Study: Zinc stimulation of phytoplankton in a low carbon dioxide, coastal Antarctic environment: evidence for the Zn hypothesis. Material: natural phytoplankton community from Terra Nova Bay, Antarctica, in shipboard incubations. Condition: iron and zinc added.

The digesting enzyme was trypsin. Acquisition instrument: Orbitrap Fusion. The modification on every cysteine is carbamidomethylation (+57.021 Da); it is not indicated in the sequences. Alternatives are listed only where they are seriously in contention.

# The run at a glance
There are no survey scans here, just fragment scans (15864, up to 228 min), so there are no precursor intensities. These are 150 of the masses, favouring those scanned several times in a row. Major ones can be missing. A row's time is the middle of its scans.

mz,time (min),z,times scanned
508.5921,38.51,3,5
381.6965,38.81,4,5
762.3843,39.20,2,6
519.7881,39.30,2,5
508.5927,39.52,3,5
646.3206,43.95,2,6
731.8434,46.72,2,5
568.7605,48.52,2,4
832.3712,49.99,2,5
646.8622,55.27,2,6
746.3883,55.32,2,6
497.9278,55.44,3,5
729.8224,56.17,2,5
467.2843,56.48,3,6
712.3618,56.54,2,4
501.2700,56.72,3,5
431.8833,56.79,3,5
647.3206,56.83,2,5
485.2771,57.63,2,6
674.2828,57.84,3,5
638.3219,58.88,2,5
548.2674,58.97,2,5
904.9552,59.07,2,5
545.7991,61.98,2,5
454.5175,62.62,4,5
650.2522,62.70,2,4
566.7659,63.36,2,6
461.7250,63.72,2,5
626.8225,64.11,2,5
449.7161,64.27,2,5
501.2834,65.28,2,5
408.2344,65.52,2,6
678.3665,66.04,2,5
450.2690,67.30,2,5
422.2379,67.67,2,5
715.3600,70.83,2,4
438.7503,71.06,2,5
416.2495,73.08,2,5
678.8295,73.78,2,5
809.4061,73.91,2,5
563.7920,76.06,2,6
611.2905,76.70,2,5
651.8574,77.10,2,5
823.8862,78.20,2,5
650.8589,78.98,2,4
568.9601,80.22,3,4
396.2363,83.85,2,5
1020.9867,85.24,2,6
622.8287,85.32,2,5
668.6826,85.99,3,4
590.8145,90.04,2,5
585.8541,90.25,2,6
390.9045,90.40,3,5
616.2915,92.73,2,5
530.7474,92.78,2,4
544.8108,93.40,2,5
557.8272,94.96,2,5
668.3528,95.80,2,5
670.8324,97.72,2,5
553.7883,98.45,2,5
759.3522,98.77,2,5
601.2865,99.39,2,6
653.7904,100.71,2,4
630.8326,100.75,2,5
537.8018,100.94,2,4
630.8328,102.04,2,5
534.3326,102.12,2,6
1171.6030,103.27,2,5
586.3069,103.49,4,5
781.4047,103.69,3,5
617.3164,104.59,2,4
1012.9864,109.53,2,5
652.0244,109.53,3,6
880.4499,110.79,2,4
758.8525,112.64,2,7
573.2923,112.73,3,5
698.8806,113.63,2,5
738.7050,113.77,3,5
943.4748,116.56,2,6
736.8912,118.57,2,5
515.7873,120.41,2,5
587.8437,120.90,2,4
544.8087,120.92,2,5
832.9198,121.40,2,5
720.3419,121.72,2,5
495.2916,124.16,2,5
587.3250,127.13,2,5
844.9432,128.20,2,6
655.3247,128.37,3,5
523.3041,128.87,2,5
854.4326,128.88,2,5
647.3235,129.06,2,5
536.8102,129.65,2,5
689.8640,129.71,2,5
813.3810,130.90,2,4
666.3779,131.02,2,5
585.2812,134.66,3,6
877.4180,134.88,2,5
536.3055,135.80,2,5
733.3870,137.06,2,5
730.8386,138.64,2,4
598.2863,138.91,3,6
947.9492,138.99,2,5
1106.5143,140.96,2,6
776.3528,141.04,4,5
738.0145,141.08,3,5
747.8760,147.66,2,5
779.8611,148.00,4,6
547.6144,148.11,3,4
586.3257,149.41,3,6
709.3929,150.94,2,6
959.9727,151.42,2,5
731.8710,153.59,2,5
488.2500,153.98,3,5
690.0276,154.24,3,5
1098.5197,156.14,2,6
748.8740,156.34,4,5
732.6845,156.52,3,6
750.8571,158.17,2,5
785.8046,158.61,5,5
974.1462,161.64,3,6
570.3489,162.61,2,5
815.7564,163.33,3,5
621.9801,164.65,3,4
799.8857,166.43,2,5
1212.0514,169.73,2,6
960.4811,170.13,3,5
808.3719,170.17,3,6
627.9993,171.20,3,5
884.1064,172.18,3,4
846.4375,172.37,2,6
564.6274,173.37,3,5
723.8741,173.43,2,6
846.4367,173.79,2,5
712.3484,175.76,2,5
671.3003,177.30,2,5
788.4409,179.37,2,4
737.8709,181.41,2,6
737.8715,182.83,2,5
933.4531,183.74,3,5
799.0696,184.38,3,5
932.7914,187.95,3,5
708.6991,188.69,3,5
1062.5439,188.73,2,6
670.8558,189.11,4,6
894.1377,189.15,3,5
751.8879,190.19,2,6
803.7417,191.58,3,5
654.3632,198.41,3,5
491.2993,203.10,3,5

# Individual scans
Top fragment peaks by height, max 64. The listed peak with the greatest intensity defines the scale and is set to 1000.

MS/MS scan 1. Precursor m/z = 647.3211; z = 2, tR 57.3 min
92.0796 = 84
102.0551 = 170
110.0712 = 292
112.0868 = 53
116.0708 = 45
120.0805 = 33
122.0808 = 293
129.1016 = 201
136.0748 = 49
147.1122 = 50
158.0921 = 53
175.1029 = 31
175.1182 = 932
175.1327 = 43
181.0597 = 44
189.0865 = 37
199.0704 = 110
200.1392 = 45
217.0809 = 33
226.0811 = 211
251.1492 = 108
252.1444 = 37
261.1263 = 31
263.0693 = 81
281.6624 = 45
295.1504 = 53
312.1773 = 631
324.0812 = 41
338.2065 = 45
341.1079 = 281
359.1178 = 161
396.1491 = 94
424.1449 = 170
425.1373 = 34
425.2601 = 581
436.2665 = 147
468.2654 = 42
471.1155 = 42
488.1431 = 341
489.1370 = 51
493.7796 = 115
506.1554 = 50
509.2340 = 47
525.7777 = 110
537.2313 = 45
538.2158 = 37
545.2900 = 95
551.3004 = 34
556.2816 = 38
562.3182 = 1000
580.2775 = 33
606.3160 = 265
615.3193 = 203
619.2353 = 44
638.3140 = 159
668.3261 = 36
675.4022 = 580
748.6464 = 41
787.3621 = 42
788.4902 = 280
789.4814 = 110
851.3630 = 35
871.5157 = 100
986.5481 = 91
Marked peaks: y1 (175.1182) | y2 (312.1773) | y3 (425.2601) | y4 (562.3182) | y5 (675.4022) | y5++ (338.2065) | y6 (788.4902) | y7++ (468.2654) | y8++ (525.7777) | b3 (359.1178) | b4 (506.1554) | b5 (619.2353) | y1-NH3 (158.0921) | y2-NH3 (295.1504) | y4-NH3 (545.2900) | y7-CH4SO++ (436.2665) | y8-CH4SO (986.5481) | y8-CH4SO++ (493.7796) | b2-H2O (226.0811) | b3-H2O (341.1079) | b4-H2O (488.1431) | b6-CH4SO (668.3261) | b7-H2O (851.3630) | a1 (102.0551) | parent-CH4SO++ (615.3193) | parent-H2O++ (638.3140) | internal LH (251.1492) | internal M[Oxidation]L (261.1263) | internal DM[Oxidation] (263.0693) | Imm-H (110.0712) | Imm-R-NH3 (112.0868)
Potential peptides: {"ENDM[Oxidation]LLHLHR": "99%"}

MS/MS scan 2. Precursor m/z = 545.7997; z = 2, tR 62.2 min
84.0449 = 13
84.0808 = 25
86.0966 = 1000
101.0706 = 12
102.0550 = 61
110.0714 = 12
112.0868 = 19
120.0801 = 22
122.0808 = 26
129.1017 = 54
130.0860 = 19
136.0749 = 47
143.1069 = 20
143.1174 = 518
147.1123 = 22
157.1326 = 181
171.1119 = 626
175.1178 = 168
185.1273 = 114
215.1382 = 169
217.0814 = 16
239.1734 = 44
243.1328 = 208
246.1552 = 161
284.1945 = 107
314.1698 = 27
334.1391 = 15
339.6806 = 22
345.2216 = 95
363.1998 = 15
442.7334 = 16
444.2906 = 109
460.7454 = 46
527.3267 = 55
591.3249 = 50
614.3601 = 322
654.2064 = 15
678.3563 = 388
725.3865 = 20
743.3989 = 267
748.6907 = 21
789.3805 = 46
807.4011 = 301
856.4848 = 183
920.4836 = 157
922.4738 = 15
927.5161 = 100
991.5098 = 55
Marked peaks: y1 (175.1178) | y2 (246.1552) | y3 (345.2216) | y4 (444.2906) | y5 (591.3249) | y6 (678.3563) | y6++ (339.6806) | y7 (807.4011) | y8 (920.4836) | y8++ (460.7454) | y9 (991.5098) | b2 (171.1119) | b3 (284.1945) | y5-CH4SO (527.3267) | y6-CH4SO (614.3601) | y7-CH4SO (743.3989) | y7-H2O (789.3805) | y8-CH4SO (856.4848) | y9-CH4SO (927.5161) | a2 (143.1174) | internal AL-CO (157.1326) | internal AL (185.1273) | internal LE-CO (215.1382) | internal ES (217.0814) | internal LE (243.1328) | internal ALE (314.1698) | internal SM[Oxidation]V (334.1391) | Imm-E-H2O (84.0449) | Imm-L/I (86.0966) | Imm-E (102.0550) | Imm-R-NH3 (112.0868)
Potential peptides: {"VALESM[Oxidation]VVAR": "99%"}

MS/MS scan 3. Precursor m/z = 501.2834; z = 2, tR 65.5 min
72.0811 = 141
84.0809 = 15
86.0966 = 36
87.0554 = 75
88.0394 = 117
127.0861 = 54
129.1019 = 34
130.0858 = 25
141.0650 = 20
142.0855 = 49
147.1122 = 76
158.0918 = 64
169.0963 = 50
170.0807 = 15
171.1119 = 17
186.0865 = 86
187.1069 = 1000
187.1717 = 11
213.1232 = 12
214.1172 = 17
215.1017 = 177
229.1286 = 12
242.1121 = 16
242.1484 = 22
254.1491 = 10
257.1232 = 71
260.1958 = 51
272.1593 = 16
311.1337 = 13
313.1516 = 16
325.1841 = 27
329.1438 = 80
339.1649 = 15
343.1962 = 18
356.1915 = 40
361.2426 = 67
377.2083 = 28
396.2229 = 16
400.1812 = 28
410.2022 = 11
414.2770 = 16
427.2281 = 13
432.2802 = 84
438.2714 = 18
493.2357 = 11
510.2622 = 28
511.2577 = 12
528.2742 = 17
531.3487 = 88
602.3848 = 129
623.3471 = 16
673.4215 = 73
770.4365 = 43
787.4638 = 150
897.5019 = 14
Marked peaks: y1 (147.1122) | y2 (260.1958) | y3 (361.2426) | y4 (432.2802) | y5 (531.3487) | y6 (602.3848) | y7 (673.4215) | y8 (787.4638) | b2 (215.1017) | b3 (329.1438) | b4 (400.1812) | y1-H2O (129.1019) | y1-NH3 (130.0858) | y8-NH3 (770.4365) | b3-H2O (311.1337) | a1 (88.0394) | a2 (187.1069) | internal NA-CO (158.0918) | internal AV (171.1119) | internal NA (186.0865) | internal VN (214.1172) | internal AAV (242.1484) | internal VAT-H2O (254.1491) | internal NAA (257.1232) | internal VAT (272.1593) | internal AVAT (343.1962) | internal VNAA (356.1915) | Imm-V (72.0811) | Imm-K-NH3 (84.0809) | Imm-L/I (86.0966) | Imm-N (87.0554)
Potential peptides: {"DVNAAVATIK": "99%"}

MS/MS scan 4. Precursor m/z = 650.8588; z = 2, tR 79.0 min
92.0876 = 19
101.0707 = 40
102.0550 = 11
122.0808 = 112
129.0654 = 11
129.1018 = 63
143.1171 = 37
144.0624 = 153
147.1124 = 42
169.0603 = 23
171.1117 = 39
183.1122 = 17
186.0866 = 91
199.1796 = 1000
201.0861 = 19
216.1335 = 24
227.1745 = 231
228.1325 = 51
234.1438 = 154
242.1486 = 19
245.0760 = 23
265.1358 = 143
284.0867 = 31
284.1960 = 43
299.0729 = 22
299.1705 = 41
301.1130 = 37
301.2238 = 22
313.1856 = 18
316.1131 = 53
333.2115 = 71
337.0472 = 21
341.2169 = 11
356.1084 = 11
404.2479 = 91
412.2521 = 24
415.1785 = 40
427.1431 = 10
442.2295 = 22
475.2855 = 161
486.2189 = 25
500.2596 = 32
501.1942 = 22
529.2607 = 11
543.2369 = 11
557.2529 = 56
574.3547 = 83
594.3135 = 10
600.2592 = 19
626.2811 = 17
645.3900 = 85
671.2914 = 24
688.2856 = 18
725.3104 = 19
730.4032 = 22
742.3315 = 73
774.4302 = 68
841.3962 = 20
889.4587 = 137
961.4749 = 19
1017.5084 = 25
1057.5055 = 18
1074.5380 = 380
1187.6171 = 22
Marked peaks: y1 (147.1124) | y2 (234.1438) | y3 (333.2115) | y4 (404.2479) | y5 (475.2855) | y6 (574.3547) | y7 (645.3900) | y8 (774.4302) | y9 (889.4587) | y10 (1017.5084) | y11 (1074.5380) | y12 (1187.6171) | y12++ (594.3135) | b2 (227.1745) | b3 (284.1960) | b4 (412.2521) | y1-H2O (129.1018) | y2-H2O (216.1335) | y10-H2O++ (500.2596) | y11-NH3 (1057.5055) | y11-NH3++ (529.2607) | a2 (199.1796) | internal IG-CO (143.1171) | internal IG (171.1117) | internal GQ (186.0866) | internal EA (201.0861) | internal AVA (242.1486) | internal DE (245.0760) | internal IGQ (299.1705) | internal GQD (301.1130) | internal AVAA (313.1856) | internal DEA (316.1131) | internal VAAV (341.2169) | internal DEAV (415.1785) | Imm-Q (101.0707) | Imm-E (102.0550)
Potential peptides: {"IIGQDEAVAAVSK": "99%"}

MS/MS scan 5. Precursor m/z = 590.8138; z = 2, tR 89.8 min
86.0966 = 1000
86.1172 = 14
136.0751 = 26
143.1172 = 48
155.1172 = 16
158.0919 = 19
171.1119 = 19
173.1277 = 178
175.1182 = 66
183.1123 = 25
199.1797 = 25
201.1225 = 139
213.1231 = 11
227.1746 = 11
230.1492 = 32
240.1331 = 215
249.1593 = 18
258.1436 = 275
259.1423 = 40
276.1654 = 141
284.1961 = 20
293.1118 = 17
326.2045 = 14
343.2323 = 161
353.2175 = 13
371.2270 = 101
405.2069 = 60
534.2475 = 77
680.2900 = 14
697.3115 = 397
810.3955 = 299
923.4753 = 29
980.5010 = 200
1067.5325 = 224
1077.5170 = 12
Marked peaks: y1 (175.1182) | y2 (276.1654) | y3 (405.2069) | y4 (534.2475) | y5 (697.3115) | y6 (810.3955) | y7 (923.4753) | y8 (980.5010) | y9 (1067.5325) | b2 (201.1225) | b3 (258.1436) | b4 (371.2270) | y1-NH3 (158.0919) | y2-NH3 (259.1423) | y5-NH3 (680.2900) | b2-H2O (183.1123) | b3-H2O (240.1331) | b4-H2O (353.2175) | a2 (173.1277) | a3 (230.1492) | a4 (343.2323) | internal GL-CO (143.1172) | internal GL (171.1119) | internal LI-CO (199.1797) | internal LI (227.1746) | internal GLI (284.1961) | internal YE (293.1118) | Imm-L/I (86.0966) | Imm-Y (136.0751)
Potential peptides: {"ISGLIYEETR": "99%"}

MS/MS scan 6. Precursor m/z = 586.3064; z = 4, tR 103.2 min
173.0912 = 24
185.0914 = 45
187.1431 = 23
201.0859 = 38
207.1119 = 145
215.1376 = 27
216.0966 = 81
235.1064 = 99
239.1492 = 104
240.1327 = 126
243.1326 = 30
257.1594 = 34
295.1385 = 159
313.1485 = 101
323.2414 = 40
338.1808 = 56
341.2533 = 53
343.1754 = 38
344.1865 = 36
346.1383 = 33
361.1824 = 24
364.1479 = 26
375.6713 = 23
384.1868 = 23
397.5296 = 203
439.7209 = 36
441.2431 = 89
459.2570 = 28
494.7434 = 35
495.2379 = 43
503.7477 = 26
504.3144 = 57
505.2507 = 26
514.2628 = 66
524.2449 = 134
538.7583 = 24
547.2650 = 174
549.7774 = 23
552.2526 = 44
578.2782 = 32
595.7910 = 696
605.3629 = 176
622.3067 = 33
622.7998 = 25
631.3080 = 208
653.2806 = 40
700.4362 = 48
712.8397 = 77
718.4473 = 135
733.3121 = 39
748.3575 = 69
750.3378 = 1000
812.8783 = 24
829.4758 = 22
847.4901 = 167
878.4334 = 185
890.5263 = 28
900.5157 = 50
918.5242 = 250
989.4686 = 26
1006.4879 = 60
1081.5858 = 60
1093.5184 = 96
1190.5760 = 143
Marked peaks: y2 (338.1808) | y4 (524.2449) | y5 (653.2806) | y6 (750.3378) | y6++ (375.6713) | y7 (878.4334) | y7++ (439.7209) | y8 (1006.4879) | y8++ (503.7477) | y9 (1093.5184) | y9++ (547.2650) | y10 (1190.5760) | y10++ (595.7910) | y10+++ (397.5296) | y11++ (631.3080) | y12++ (712.8397) | y13++ (748.3575) | y14++ (812.8783) | b3 (341.2533) | b4 (504.3144) | b5 (605.3629) | b6 (718.4473) | b7 (847.4901) | b8 (918.5242) | b9 (1081.5858) | y6-NH3 (733.3121) | y8-NH3 (989.4686) | y8-H2O++ (494.7434) | y8-NH3++ (495.2379) | y11-H2O++ (622.3067) | y11-NH3++ (622.7998) | b3-H2O (323.2414) | b6-H2O (700.4362) | b7-H2O (829.4758) | b8-H2O (900.5157) | a8 (890.5263) | internal EA-CO (173.0912) | internal PS (185.0914) | internal TI-CO (187.1431) | internal EA (201.0859) | internal AY-CO (207.1119) | internal TI (215.1376) | internal SQ (216.0966) | internal AY (235.1064) | internal IE (243.1326) | internal QK (257.1594) | internal PSQ-H2O (295.1385) | internal PSQ (313.1485) | internal EAY-H2O (346.1383) | internal EAY (364.1479) | internal APSQ (384.1868) | internal PSQK (441.2431)
Potential peptides: {"KLVYTIEAYAPSQKPEGERY": "99%"}

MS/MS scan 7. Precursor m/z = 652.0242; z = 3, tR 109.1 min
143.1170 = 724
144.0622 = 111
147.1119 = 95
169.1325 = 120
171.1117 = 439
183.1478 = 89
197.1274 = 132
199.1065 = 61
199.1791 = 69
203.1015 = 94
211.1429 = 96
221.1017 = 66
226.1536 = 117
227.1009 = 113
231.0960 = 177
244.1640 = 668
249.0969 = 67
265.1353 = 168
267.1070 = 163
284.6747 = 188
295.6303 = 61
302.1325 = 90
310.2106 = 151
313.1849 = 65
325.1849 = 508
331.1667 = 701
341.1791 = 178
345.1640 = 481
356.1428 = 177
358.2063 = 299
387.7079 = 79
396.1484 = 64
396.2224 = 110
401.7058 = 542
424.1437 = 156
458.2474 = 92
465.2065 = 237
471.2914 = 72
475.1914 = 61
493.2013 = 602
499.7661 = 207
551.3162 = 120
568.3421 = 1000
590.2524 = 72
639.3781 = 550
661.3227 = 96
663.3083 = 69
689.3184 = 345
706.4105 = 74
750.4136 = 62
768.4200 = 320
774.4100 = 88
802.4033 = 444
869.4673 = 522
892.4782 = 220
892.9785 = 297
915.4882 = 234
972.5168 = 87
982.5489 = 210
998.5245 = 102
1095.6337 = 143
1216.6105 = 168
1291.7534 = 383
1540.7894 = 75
Marked peaks: y1 (147.1119) | y2 (244.1640) | y3 (358.2063) | y4 (471.2914) | y5 (568.3421) | y5++ (284.6747) | y6 (639.3781) | y7 (768.4200) | y8 (869.4673) | y9 (982.5489) | y10 (1095.6337) | y12 (1291.7534) | y16++ (892.4782) | b2 (171.1117) | b6 (663.3083) | b9 (972.5168) | y2-H2O (226.1536) | y3-NH3 (341.1791) | y5-NH3 (551.3162) | y7-H2O (750.4136) | a2 (143.1170) | internal PV-CO (169.1325) | internal PL-CO (183.1478) | internal PV (197.1274) | internal PE-CO (199.1065) | internal TE-CO (203.1015) | internal PL (211.1429) | internal PE (227.1009) | internal TE (231.0960) | internal EH-H2O (249.0969) | internal EH (267.1070) | internal TEA (302.1325) | internal PVL (310.2106) | internal PLN (325.1849) | internal PEE (356.1428) | internal EEH (396.1484) | internal APLN (396.2224) | internal PEEH (493.2013) | internal PEEHP (590.2524) | internal PEEHPV (689.3184) | y16++ 13C (892.9785)
Potential peptides: {"VAPEEHPVLLTEAPLNPK": "99%"}

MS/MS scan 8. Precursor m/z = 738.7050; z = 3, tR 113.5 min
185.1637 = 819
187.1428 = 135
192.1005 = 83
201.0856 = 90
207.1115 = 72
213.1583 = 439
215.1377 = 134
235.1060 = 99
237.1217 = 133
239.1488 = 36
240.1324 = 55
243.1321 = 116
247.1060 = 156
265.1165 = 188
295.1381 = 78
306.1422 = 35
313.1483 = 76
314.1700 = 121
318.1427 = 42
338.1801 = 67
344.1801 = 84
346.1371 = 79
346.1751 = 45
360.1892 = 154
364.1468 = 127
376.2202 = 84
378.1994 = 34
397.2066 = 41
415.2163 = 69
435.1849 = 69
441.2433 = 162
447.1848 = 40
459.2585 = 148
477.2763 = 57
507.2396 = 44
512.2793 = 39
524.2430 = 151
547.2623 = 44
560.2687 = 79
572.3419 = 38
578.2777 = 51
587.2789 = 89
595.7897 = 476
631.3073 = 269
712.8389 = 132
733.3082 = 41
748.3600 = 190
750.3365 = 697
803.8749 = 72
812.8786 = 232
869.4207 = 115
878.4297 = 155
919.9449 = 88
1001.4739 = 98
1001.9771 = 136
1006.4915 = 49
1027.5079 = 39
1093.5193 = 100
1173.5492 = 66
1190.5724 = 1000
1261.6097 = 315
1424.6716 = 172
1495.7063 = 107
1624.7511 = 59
Relative to scan 6, this peptide measures about 128.10 Da lighter. Recurring here: scan 6's y9, y9++, y10, y10++, y11++, y12++, y13++ and y14++. Moved by the same mass: that scan's b4 to 376.2202 (b3 here).
Marked peaks: y2 (338.1801) | y4 (524.2430) | y6 (750.3365) | y7 (878.4297) | y8 (1006.4915) | y9 (1093.5193) | y9++ (547.2623) | y10 (1190.5724) | y10++ (595.7897) | y11 (1261.6097) | y11++ (631.3073) | y12 (1424.6716) | y12++ (712.8389) | y13 (1495.7063) | y13++ (748.3600) | y14 (1624.7511) | y14++ (812.8786) | y15++ (869.4207) | y16++ (919.9449) | y17++ (1001.4739) | b2 (213.1583) | b3 (376.2202) | y5-H2O++ (318.1427) | y6-NH3 (733.3082) | y10-NH3 (1173.5492) | y10-NH3++ (587.2789) | y14-H2O++ (803.8749) | b4-H2O (459.2585) | b5-H2O (572.3419) | a2 (185.1637) | internal TI-CO (187.1428) | internal EA (201.0856) | internal AY-CO (207.1115) | internal TI (215.1377) | internal AY (235.1060) | internal YT-CO (237.1217) | internal IE (243.1321) | internal YT-H2O (247.1060) | internal YT (265.1165) | internal PSQ-H2O (295.1381) | internal AYA (306.1422) | internal PSQ (313.1483) | internal IEA (314.1700) | internal TIE (344.1801) | internal EAY-H2O (346.1371) | internal YTI-H2O (360.1892) | internal EAY (364.1468) | internal YTI (378.1994) | internal TIEA (415.2163) | internal EAYA (435.1849) | internal PSQK (441.2433) | internal YTIE (507.2396) | y17++ 13C (1001.9771)
Potential peptides: {"LVYTIEAYAPSQKPEGERY": "99%"}

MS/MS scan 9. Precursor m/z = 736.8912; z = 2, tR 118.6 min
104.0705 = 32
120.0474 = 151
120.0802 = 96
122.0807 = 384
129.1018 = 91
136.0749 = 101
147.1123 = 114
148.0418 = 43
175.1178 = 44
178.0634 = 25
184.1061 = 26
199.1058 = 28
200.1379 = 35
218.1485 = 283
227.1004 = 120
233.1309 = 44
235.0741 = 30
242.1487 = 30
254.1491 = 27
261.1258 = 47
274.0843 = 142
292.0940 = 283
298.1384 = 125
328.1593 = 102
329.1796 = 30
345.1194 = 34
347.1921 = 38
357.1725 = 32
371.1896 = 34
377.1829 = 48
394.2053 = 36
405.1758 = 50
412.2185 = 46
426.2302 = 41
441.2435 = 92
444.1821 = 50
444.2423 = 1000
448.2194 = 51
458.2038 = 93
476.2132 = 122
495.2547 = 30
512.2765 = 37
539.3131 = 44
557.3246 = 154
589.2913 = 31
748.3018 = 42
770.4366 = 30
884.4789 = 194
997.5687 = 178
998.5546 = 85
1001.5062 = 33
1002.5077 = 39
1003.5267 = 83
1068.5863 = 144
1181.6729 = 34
Marked peaks: y1 (147.1123) | y2 (218.1485) | y3 (347.1921) | y4 (444.2423) | y5 (557.3246) | y7 (770.4366) | y8 (884.4789) | y9 (997.5687) | y10 (1068.5863) | y11 (1181.6729) | b3 (292.0940) | b4 (405.1758) | b5 (476.2132) | b6 (589.2913) | y1-H2O (129.1018) | y2-H2O (200.1379) | y3-H2O (329.1796) | y4-H2O (426.2302) | y5-H2O (539.3131) | b3-H2O (274.0843) | b5-CH4SO (412.2185) | b5-H2O (458.2038) | a4 (377.1829) | a5 (448.2194) | internal PE-CO (199.1058) | internal PE (227.1004) | internal M[Oxidation]L-CO (233.1309) | internal SM[Oxidation] (235.0741) | internal M[Oxidation]L (261.1258) | internal PEA (298.1384) | internal NNV (328.1593) | internal INNV (441.2435)
Potential peptides: {"GSM[Oxidation]LAINNVLPEAK": "99%"}

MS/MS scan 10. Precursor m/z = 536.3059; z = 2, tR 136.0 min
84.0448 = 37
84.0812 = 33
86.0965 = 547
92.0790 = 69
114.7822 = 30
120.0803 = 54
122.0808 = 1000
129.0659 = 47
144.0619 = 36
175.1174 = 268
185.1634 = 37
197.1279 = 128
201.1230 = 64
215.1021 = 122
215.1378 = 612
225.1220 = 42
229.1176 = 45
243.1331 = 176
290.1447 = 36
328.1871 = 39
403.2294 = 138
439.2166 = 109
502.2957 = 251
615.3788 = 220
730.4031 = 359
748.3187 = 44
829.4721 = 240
Marked peaks: y1 (175.1174) | y2 (290.1447) | y3 (403.2294) | y4 (502.2957) | y5 (615.3788) | y6 (730.4031) | y7 (829.4721) | b2 (243.1331) | b2-H2O (225.1220) | b4-H2O (439.2166) | a2 (215.1378) | internal DL-CO (201.1230) | internal VD (215.1021) | internal DL (229.1176) | internal IVD (328.1871) | Imm-E-H2O (84.0448) | Imm-L/I (86.0965)
Potential peptides: {"EIVDLVLDR": "99%"}

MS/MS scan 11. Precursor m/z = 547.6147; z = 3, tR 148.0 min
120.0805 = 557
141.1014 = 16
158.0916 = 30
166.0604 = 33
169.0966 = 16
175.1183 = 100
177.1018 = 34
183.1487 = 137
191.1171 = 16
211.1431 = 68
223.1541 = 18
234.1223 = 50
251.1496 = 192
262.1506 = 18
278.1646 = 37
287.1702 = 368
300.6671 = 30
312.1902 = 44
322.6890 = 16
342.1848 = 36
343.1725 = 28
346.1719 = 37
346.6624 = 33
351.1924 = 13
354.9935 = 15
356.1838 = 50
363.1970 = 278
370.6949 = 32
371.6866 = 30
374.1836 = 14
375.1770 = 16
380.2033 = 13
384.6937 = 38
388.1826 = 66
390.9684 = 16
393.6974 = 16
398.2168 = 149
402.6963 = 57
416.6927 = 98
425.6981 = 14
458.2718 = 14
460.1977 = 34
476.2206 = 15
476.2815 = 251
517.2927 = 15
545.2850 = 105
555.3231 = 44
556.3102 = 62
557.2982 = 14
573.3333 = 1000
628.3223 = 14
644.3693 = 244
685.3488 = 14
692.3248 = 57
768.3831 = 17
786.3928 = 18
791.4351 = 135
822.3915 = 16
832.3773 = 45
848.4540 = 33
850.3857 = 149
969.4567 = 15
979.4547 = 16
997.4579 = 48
Marked peaks: y1 (175.1183) | y2 (262.1506) | y3 (363.1970) | y4 (476.2815) | y5 (573.3333) | y5++ (287.1702) | y6 (644.3693) | y6++ (322.6890) | y7 (791.4351) | y8 (848.4540) | b2 (251.1496) | b3 (398.2168) | b4 (545.2850) | b5 (692.3248) | b5++ (346.6624) | b7 (850.3857) | b7++ (425.6981) | b8 (997.4579) | y1-NH3 (158.0916) | y3-NH3 (346.1719) | y4-H2O (458.2718) | y5-H2O (555.3231) | y5-NH3 (556.3102) | y5-H2O++ (278.1646) | b3-H2O (380.2033) | b5-CH4SO (628.3223) | b6-H2O++ (388.1826) | b7-CH4SO (786.3928) | b7-H2O (832.3773) | b7-H2O++ (416.6927) | b8-H2O (979.4547) | a2 (223.1541) | a4 (517.2927) | a7 (822.3915) | a8 (969.4567) | internal AP-CO (141.1014) | internal AP (169.0966) | internal PL-CO (183.1487) | internal PL (211.1431) | internal PLT (312.1902) | Imm-F (120.0805)
Potential peptides: {"LHFFM[Oxidation]TGFAPLTSR": "99%"}

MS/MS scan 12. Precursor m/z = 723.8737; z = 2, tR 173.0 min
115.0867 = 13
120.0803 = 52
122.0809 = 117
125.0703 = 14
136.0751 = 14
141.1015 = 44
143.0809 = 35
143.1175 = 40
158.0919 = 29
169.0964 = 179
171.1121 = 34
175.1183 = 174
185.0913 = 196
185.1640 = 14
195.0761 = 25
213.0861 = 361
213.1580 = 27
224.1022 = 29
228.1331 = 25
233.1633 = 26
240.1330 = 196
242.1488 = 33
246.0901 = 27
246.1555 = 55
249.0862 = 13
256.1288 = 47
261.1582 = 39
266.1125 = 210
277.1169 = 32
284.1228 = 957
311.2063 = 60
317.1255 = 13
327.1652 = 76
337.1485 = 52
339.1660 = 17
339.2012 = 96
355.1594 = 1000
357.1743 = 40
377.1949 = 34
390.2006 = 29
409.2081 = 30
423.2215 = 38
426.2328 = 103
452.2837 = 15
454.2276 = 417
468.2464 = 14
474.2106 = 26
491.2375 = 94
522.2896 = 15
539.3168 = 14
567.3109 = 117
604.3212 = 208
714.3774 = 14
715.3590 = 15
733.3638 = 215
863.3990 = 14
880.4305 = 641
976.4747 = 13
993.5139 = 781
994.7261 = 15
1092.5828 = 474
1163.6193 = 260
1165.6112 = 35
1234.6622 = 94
Marked peaks: y1 (175.1183) | y2 (246.1555) | y3 (377.1949) | y4 (491.2375) | y5 (604.3212) | y6 (733.3638) | y7 (880.4305) | y8 (993.5139) | y9 (1092.5828) | y10 (1163.6193) | y11 (1234.6622) | b2 (213.0861) | b3 (284.1228) | b4 (355.1594) | b5 (454.2276) | b6 (567.3109) | b7 (714.3774) | y1-NH3 (158.0919) | y4-NH3 (474.2106) | y7-NH3 (863.3990) | b2-H2O (195.0761) | b3-H2O (266.1125) | b4-H2O (337.1485) | a2 (185.0913) | a3 (256.1288) | a4 (327.1652) | a5 (426.2328) | a6 (539.3168) | parent-NH3++ (715.3590) | internal AA-CO (115.0867) | internal PA-CO (141.1015) | internal AA (143.0809) | internal AV-CO (143.1175) | internal PA (169.0964) | internal AV (171.1121) | internal VL-CO (185.1640) | internal VL (213.1580) | internal IN (228.1331) | internal LF-CO (233.1633) | internal PAA (240.1330) | internal AAV (242.1488) | internal NM (246.0901) | internal LF (261.1582) | internal FE (277.1169) | internal NMA (317.1255) | internal EIN-H2O (339.1660) | internal PAAV (339.2012) | internal EIN (357.1743) | internal LFE (390.2006) | internal PAAVL (452.2837) | Imm-F (120.0803)
Potential peptides: {"DPAAVLFEINMAR": "99%"}

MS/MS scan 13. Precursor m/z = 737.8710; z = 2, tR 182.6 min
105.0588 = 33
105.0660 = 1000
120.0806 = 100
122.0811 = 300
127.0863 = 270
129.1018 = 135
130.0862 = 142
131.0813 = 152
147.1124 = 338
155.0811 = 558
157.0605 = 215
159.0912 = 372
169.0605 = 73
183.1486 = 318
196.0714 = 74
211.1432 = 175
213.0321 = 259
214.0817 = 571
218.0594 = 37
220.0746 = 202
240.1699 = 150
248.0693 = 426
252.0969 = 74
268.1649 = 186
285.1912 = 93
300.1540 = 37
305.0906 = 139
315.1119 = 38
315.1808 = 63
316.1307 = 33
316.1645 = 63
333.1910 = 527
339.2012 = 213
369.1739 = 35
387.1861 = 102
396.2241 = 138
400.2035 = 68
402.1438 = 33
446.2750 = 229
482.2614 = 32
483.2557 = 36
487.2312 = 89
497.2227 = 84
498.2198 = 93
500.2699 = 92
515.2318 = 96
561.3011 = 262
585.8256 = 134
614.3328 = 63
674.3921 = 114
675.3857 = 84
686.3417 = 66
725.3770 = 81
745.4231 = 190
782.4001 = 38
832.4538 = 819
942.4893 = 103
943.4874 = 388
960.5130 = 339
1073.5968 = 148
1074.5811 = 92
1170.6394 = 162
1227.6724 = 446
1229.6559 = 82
Marked peaks: y1 (147.1124) | y2 (333.1910) | y3 (446.2750) | y4 (561.3011) | y5 (674.3921) | y6 (745.4231) | y7 (832.4538) | y8 (960.5130) | y9 (1073.5968) | y10 (1170.6394) | y10++ (585.8256) | y11 (1227.6724) | y11++ (614.3328) | b2 (248.0693) | b3 (305.0906) | b4 (402.1438) | b5 (515.2318) | y1-H2O (129.1018) | y1-NH3 (130.0862) | y2-H2O (315.1808) | y2-NH3 (316.1645) | y8-NH3 (943.4874) | a2 (220.0746) | a5 (487.2312) | internal GP-CO (127.0863) | internal GP (155.0811) | internal PL-CO (183.1486) | internal PL (211.1432) | internal CG (218.0594) | internal GPL (268.1649) | internal ALD (300.1540) | internal CGP (315.1119) | internal PLQ (339.2012) | internal SALD (387.1861) | internal GPLQ (396.2241) | Imm-W (159.0912)
Potential peptides: {"SCGPLQSALDLWK": "75%", "other": "25%"}

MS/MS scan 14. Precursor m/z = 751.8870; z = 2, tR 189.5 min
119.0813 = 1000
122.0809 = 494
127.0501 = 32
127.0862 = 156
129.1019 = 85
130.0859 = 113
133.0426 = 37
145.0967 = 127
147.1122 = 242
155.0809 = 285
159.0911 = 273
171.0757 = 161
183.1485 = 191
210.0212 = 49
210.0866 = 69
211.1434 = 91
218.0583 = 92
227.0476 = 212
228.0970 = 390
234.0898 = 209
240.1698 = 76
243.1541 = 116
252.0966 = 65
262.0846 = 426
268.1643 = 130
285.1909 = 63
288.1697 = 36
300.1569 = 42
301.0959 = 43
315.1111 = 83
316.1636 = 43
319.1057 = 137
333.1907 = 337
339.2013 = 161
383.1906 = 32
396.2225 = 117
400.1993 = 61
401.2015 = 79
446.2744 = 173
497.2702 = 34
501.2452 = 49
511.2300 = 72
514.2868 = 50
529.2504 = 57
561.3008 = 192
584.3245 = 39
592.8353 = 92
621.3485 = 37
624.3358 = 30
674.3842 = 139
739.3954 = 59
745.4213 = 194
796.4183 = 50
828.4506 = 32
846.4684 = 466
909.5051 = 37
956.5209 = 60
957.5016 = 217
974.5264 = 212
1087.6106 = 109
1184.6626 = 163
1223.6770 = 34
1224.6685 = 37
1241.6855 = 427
Marked peaks: y1 (147.1122) | y2 (333.1907) | y3 (446.2744) | y4 (561.3008) | y5 (674.3842) | y6 (745.4213) | y7 (846.4684) | y8 (974.5264) | y9 (1087.6106) | y10 (1184.6626) | y10++ (592.8353) | y11 (1241.6855) | y11++ (621.3485) | b2 (262.0846) | b3 (319.1057) | y1-H2O (129.1019) | y1-NH3 (130.0859) | y2-NH3 (316.1636) | y7-H2O (828.4506) | y8-H2O (956.5209) | y8-NH3 (957.5016) | y10-NH3++ (584.3245) | y11-H2O (1223.6770) | y11-NH3 (1224.6685) | b3-H2O (301.0959) | b5-H2O (511.2300) | a2 (234.0898) | internal GP-CO (127.0862) | internal GP (155.0809) | internal PL-CO (183.1485) | internal PL (211.1434) | internal CG (218.0583) | internal GPL (268.1643) | internal ALD (300.1569) | internal CGP (315.1111) | internal PLQ (339.2013) | internal GPLQ (396.2225) | internal TALD (401.2015) | Imm-C(cam) (133.0426) | Imm-W (159.0911)
Potential peptides: {"TCGPLQTALDLWK": "99%"}

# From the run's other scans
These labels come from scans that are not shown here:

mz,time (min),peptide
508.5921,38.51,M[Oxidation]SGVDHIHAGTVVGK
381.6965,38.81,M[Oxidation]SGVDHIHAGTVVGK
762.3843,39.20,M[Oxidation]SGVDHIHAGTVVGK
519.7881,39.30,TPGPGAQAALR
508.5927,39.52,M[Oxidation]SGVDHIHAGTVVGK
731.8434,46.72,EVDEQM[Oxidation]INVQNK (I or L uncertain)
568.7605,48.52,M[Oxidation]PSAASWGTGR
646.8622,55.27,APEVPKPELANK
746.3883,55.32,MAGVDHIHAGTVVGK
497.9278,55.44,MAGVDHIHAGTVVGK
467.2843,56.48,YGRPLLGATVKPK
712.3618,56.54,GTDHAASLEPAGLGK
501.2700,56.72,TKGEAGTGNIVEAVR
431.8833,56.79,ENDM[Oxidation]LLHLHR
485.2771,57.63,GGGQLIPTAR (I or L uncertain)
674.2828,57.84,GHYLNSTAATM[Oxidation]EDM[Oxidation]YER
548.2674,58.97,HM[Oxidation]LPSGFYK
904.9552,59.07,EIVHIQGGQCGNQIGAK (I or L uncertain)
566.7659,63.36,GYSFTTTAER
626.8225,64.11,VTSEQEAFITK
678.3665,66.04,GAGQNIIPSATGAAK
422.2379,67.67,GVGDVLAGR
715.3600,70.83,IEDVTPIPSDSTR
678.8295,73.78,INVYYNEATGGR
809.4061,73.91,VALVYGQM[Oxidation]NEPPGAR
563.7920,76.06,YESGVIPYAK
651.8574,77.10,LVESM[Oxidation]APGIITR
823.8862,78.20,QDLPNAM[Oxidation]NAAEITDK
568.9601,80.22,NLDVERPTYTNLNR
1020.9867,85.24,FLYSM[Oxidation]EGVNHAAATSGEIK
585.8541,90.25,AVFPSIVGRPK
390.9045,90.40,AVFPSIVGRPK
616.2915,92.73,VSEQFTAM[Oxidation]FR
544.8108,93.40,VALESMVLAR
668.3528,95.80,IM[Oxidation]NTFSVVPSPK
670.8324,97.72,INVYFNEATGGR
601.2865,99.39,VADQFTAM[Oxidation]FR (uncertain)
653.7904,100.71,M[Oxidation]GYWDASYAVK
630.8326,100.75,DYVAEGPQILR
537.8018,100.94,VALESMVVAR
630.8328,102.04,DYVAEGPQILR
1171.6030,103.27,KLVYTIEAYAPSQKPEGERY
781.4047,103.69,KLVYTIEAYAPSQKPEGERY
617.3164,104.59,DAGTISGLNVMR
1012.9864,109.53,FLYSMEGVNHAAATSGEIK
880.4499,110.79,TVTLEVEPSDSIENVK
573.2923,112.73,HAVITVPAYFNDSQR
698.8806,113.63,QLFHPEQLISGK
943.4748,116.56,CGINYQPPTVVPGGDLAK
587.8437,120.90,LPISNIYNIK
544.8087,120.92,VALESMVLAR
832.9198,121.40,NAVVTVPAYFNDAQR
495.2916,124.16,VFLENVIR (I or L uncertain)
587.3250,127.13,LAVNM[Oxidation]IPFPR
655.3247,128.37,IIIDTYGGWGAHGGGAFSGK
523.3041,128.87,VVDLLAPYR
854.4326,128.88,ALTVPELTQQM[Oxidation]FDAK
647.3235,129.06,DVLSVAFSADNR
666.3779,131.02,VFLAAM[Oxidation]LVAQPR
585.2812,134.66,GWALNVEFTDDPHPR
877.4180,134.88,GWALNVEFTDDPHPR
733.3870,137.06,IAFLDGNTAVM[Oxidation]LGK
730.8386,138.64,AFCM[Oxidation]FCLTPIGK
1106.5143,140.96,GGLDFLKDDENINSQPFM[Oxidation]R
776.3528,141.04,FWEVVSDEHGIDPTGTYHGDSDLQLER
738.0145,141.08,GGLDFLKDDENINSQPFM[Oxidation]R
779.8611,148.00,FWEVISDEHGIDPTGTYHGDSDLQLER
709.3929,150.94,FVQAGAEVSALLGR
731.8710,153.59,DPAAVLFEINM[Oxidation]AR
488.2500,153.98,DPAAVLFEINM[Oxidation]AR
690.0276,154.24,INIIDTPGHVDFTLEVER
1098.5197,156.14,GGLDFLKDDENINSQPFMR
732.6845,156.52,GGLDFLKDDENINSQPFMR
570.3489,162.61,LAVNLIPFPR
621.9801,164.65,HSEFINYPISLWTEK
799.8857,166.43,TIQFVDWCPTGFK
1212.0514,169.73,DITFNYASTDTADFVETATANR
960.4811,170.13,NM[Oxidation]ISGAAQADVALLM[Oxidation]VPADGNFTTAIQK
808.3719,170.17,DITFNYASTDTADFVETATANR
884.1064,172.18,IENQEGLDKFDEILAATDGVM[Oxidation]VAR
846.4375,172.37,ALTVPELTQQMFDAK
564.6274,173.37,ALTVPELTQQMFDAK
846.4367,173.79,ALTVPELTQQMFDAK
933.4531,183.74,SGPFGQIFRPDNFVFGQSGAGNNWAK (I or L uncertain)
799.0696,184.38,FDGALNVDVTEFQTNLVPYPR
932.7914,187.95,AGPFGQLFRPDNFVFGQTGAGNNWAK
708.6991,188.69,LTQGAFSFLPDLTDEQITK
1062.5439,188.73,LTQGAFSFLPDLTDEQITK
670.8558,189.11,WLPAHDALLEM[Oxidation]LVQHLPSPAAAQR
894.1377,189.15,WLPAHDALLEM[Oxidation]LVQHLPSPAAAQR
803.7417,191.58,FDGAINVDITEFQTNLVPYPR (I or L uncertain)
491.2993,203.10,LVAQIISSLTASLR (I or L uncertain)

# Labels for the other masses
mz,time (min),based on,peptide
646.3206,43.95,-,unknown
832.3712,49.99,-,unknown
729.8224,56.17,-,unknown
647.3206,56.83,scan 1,ENDM[Oxidation]LLHLHR
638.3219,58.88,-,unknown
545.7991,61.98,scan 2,VALESM[Oxidation]VVAR
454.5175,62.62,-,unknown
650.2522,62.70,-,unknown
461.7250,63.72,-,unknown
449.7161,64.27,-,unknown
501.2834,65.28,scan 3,DVNAAVATIK
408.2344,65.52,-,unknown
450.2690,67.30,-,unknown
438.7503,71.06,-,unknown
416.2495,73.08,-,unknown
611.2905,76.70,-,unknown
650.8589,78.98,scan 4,IIGQDEAVAAVSK
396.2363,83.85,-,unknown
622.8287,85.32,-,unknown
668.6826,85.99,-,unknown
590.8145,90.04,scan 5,ISGLIYEETR
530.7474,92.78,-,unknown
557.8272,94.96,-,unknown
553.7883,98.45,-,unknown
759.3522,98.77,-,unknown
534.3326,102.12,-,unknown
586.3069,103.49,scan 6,KLVYTIEAYAPSQKPEGERY
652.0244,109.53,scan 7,VAPEEHPVLLTEAPLNPK
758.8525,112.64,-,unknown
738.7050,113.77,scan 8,LVYTIEAYAPSQKPEGERY
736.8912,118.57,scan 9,GSM[Oxidation]LAINNVLPEAK
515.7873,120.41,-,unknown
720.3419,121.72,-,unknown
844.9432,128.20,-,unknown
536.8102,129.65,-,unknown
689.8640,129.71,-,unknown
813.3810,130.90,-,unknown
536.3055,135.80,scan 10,EIVDLVLDR
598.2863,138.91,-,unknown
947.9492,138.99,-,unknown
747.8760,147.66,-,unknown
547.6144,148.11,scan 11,LHFFM[Oxidation]TGFAPLTSR
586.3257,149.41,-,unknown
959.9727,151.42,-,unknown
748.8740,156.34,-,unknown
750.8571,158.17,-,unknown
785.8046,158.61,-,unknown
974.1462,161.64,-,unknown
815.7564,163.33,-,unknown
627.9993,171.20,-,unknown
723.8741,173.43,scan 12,DPAAVLFEINMAR
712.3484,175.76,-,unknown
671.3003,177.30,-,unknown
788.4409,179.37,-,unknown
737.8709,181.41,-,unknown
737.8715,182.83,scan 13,SCGPLQSALDLWK (uncertain)
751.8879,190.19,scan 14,TCGPLQTALDLWK
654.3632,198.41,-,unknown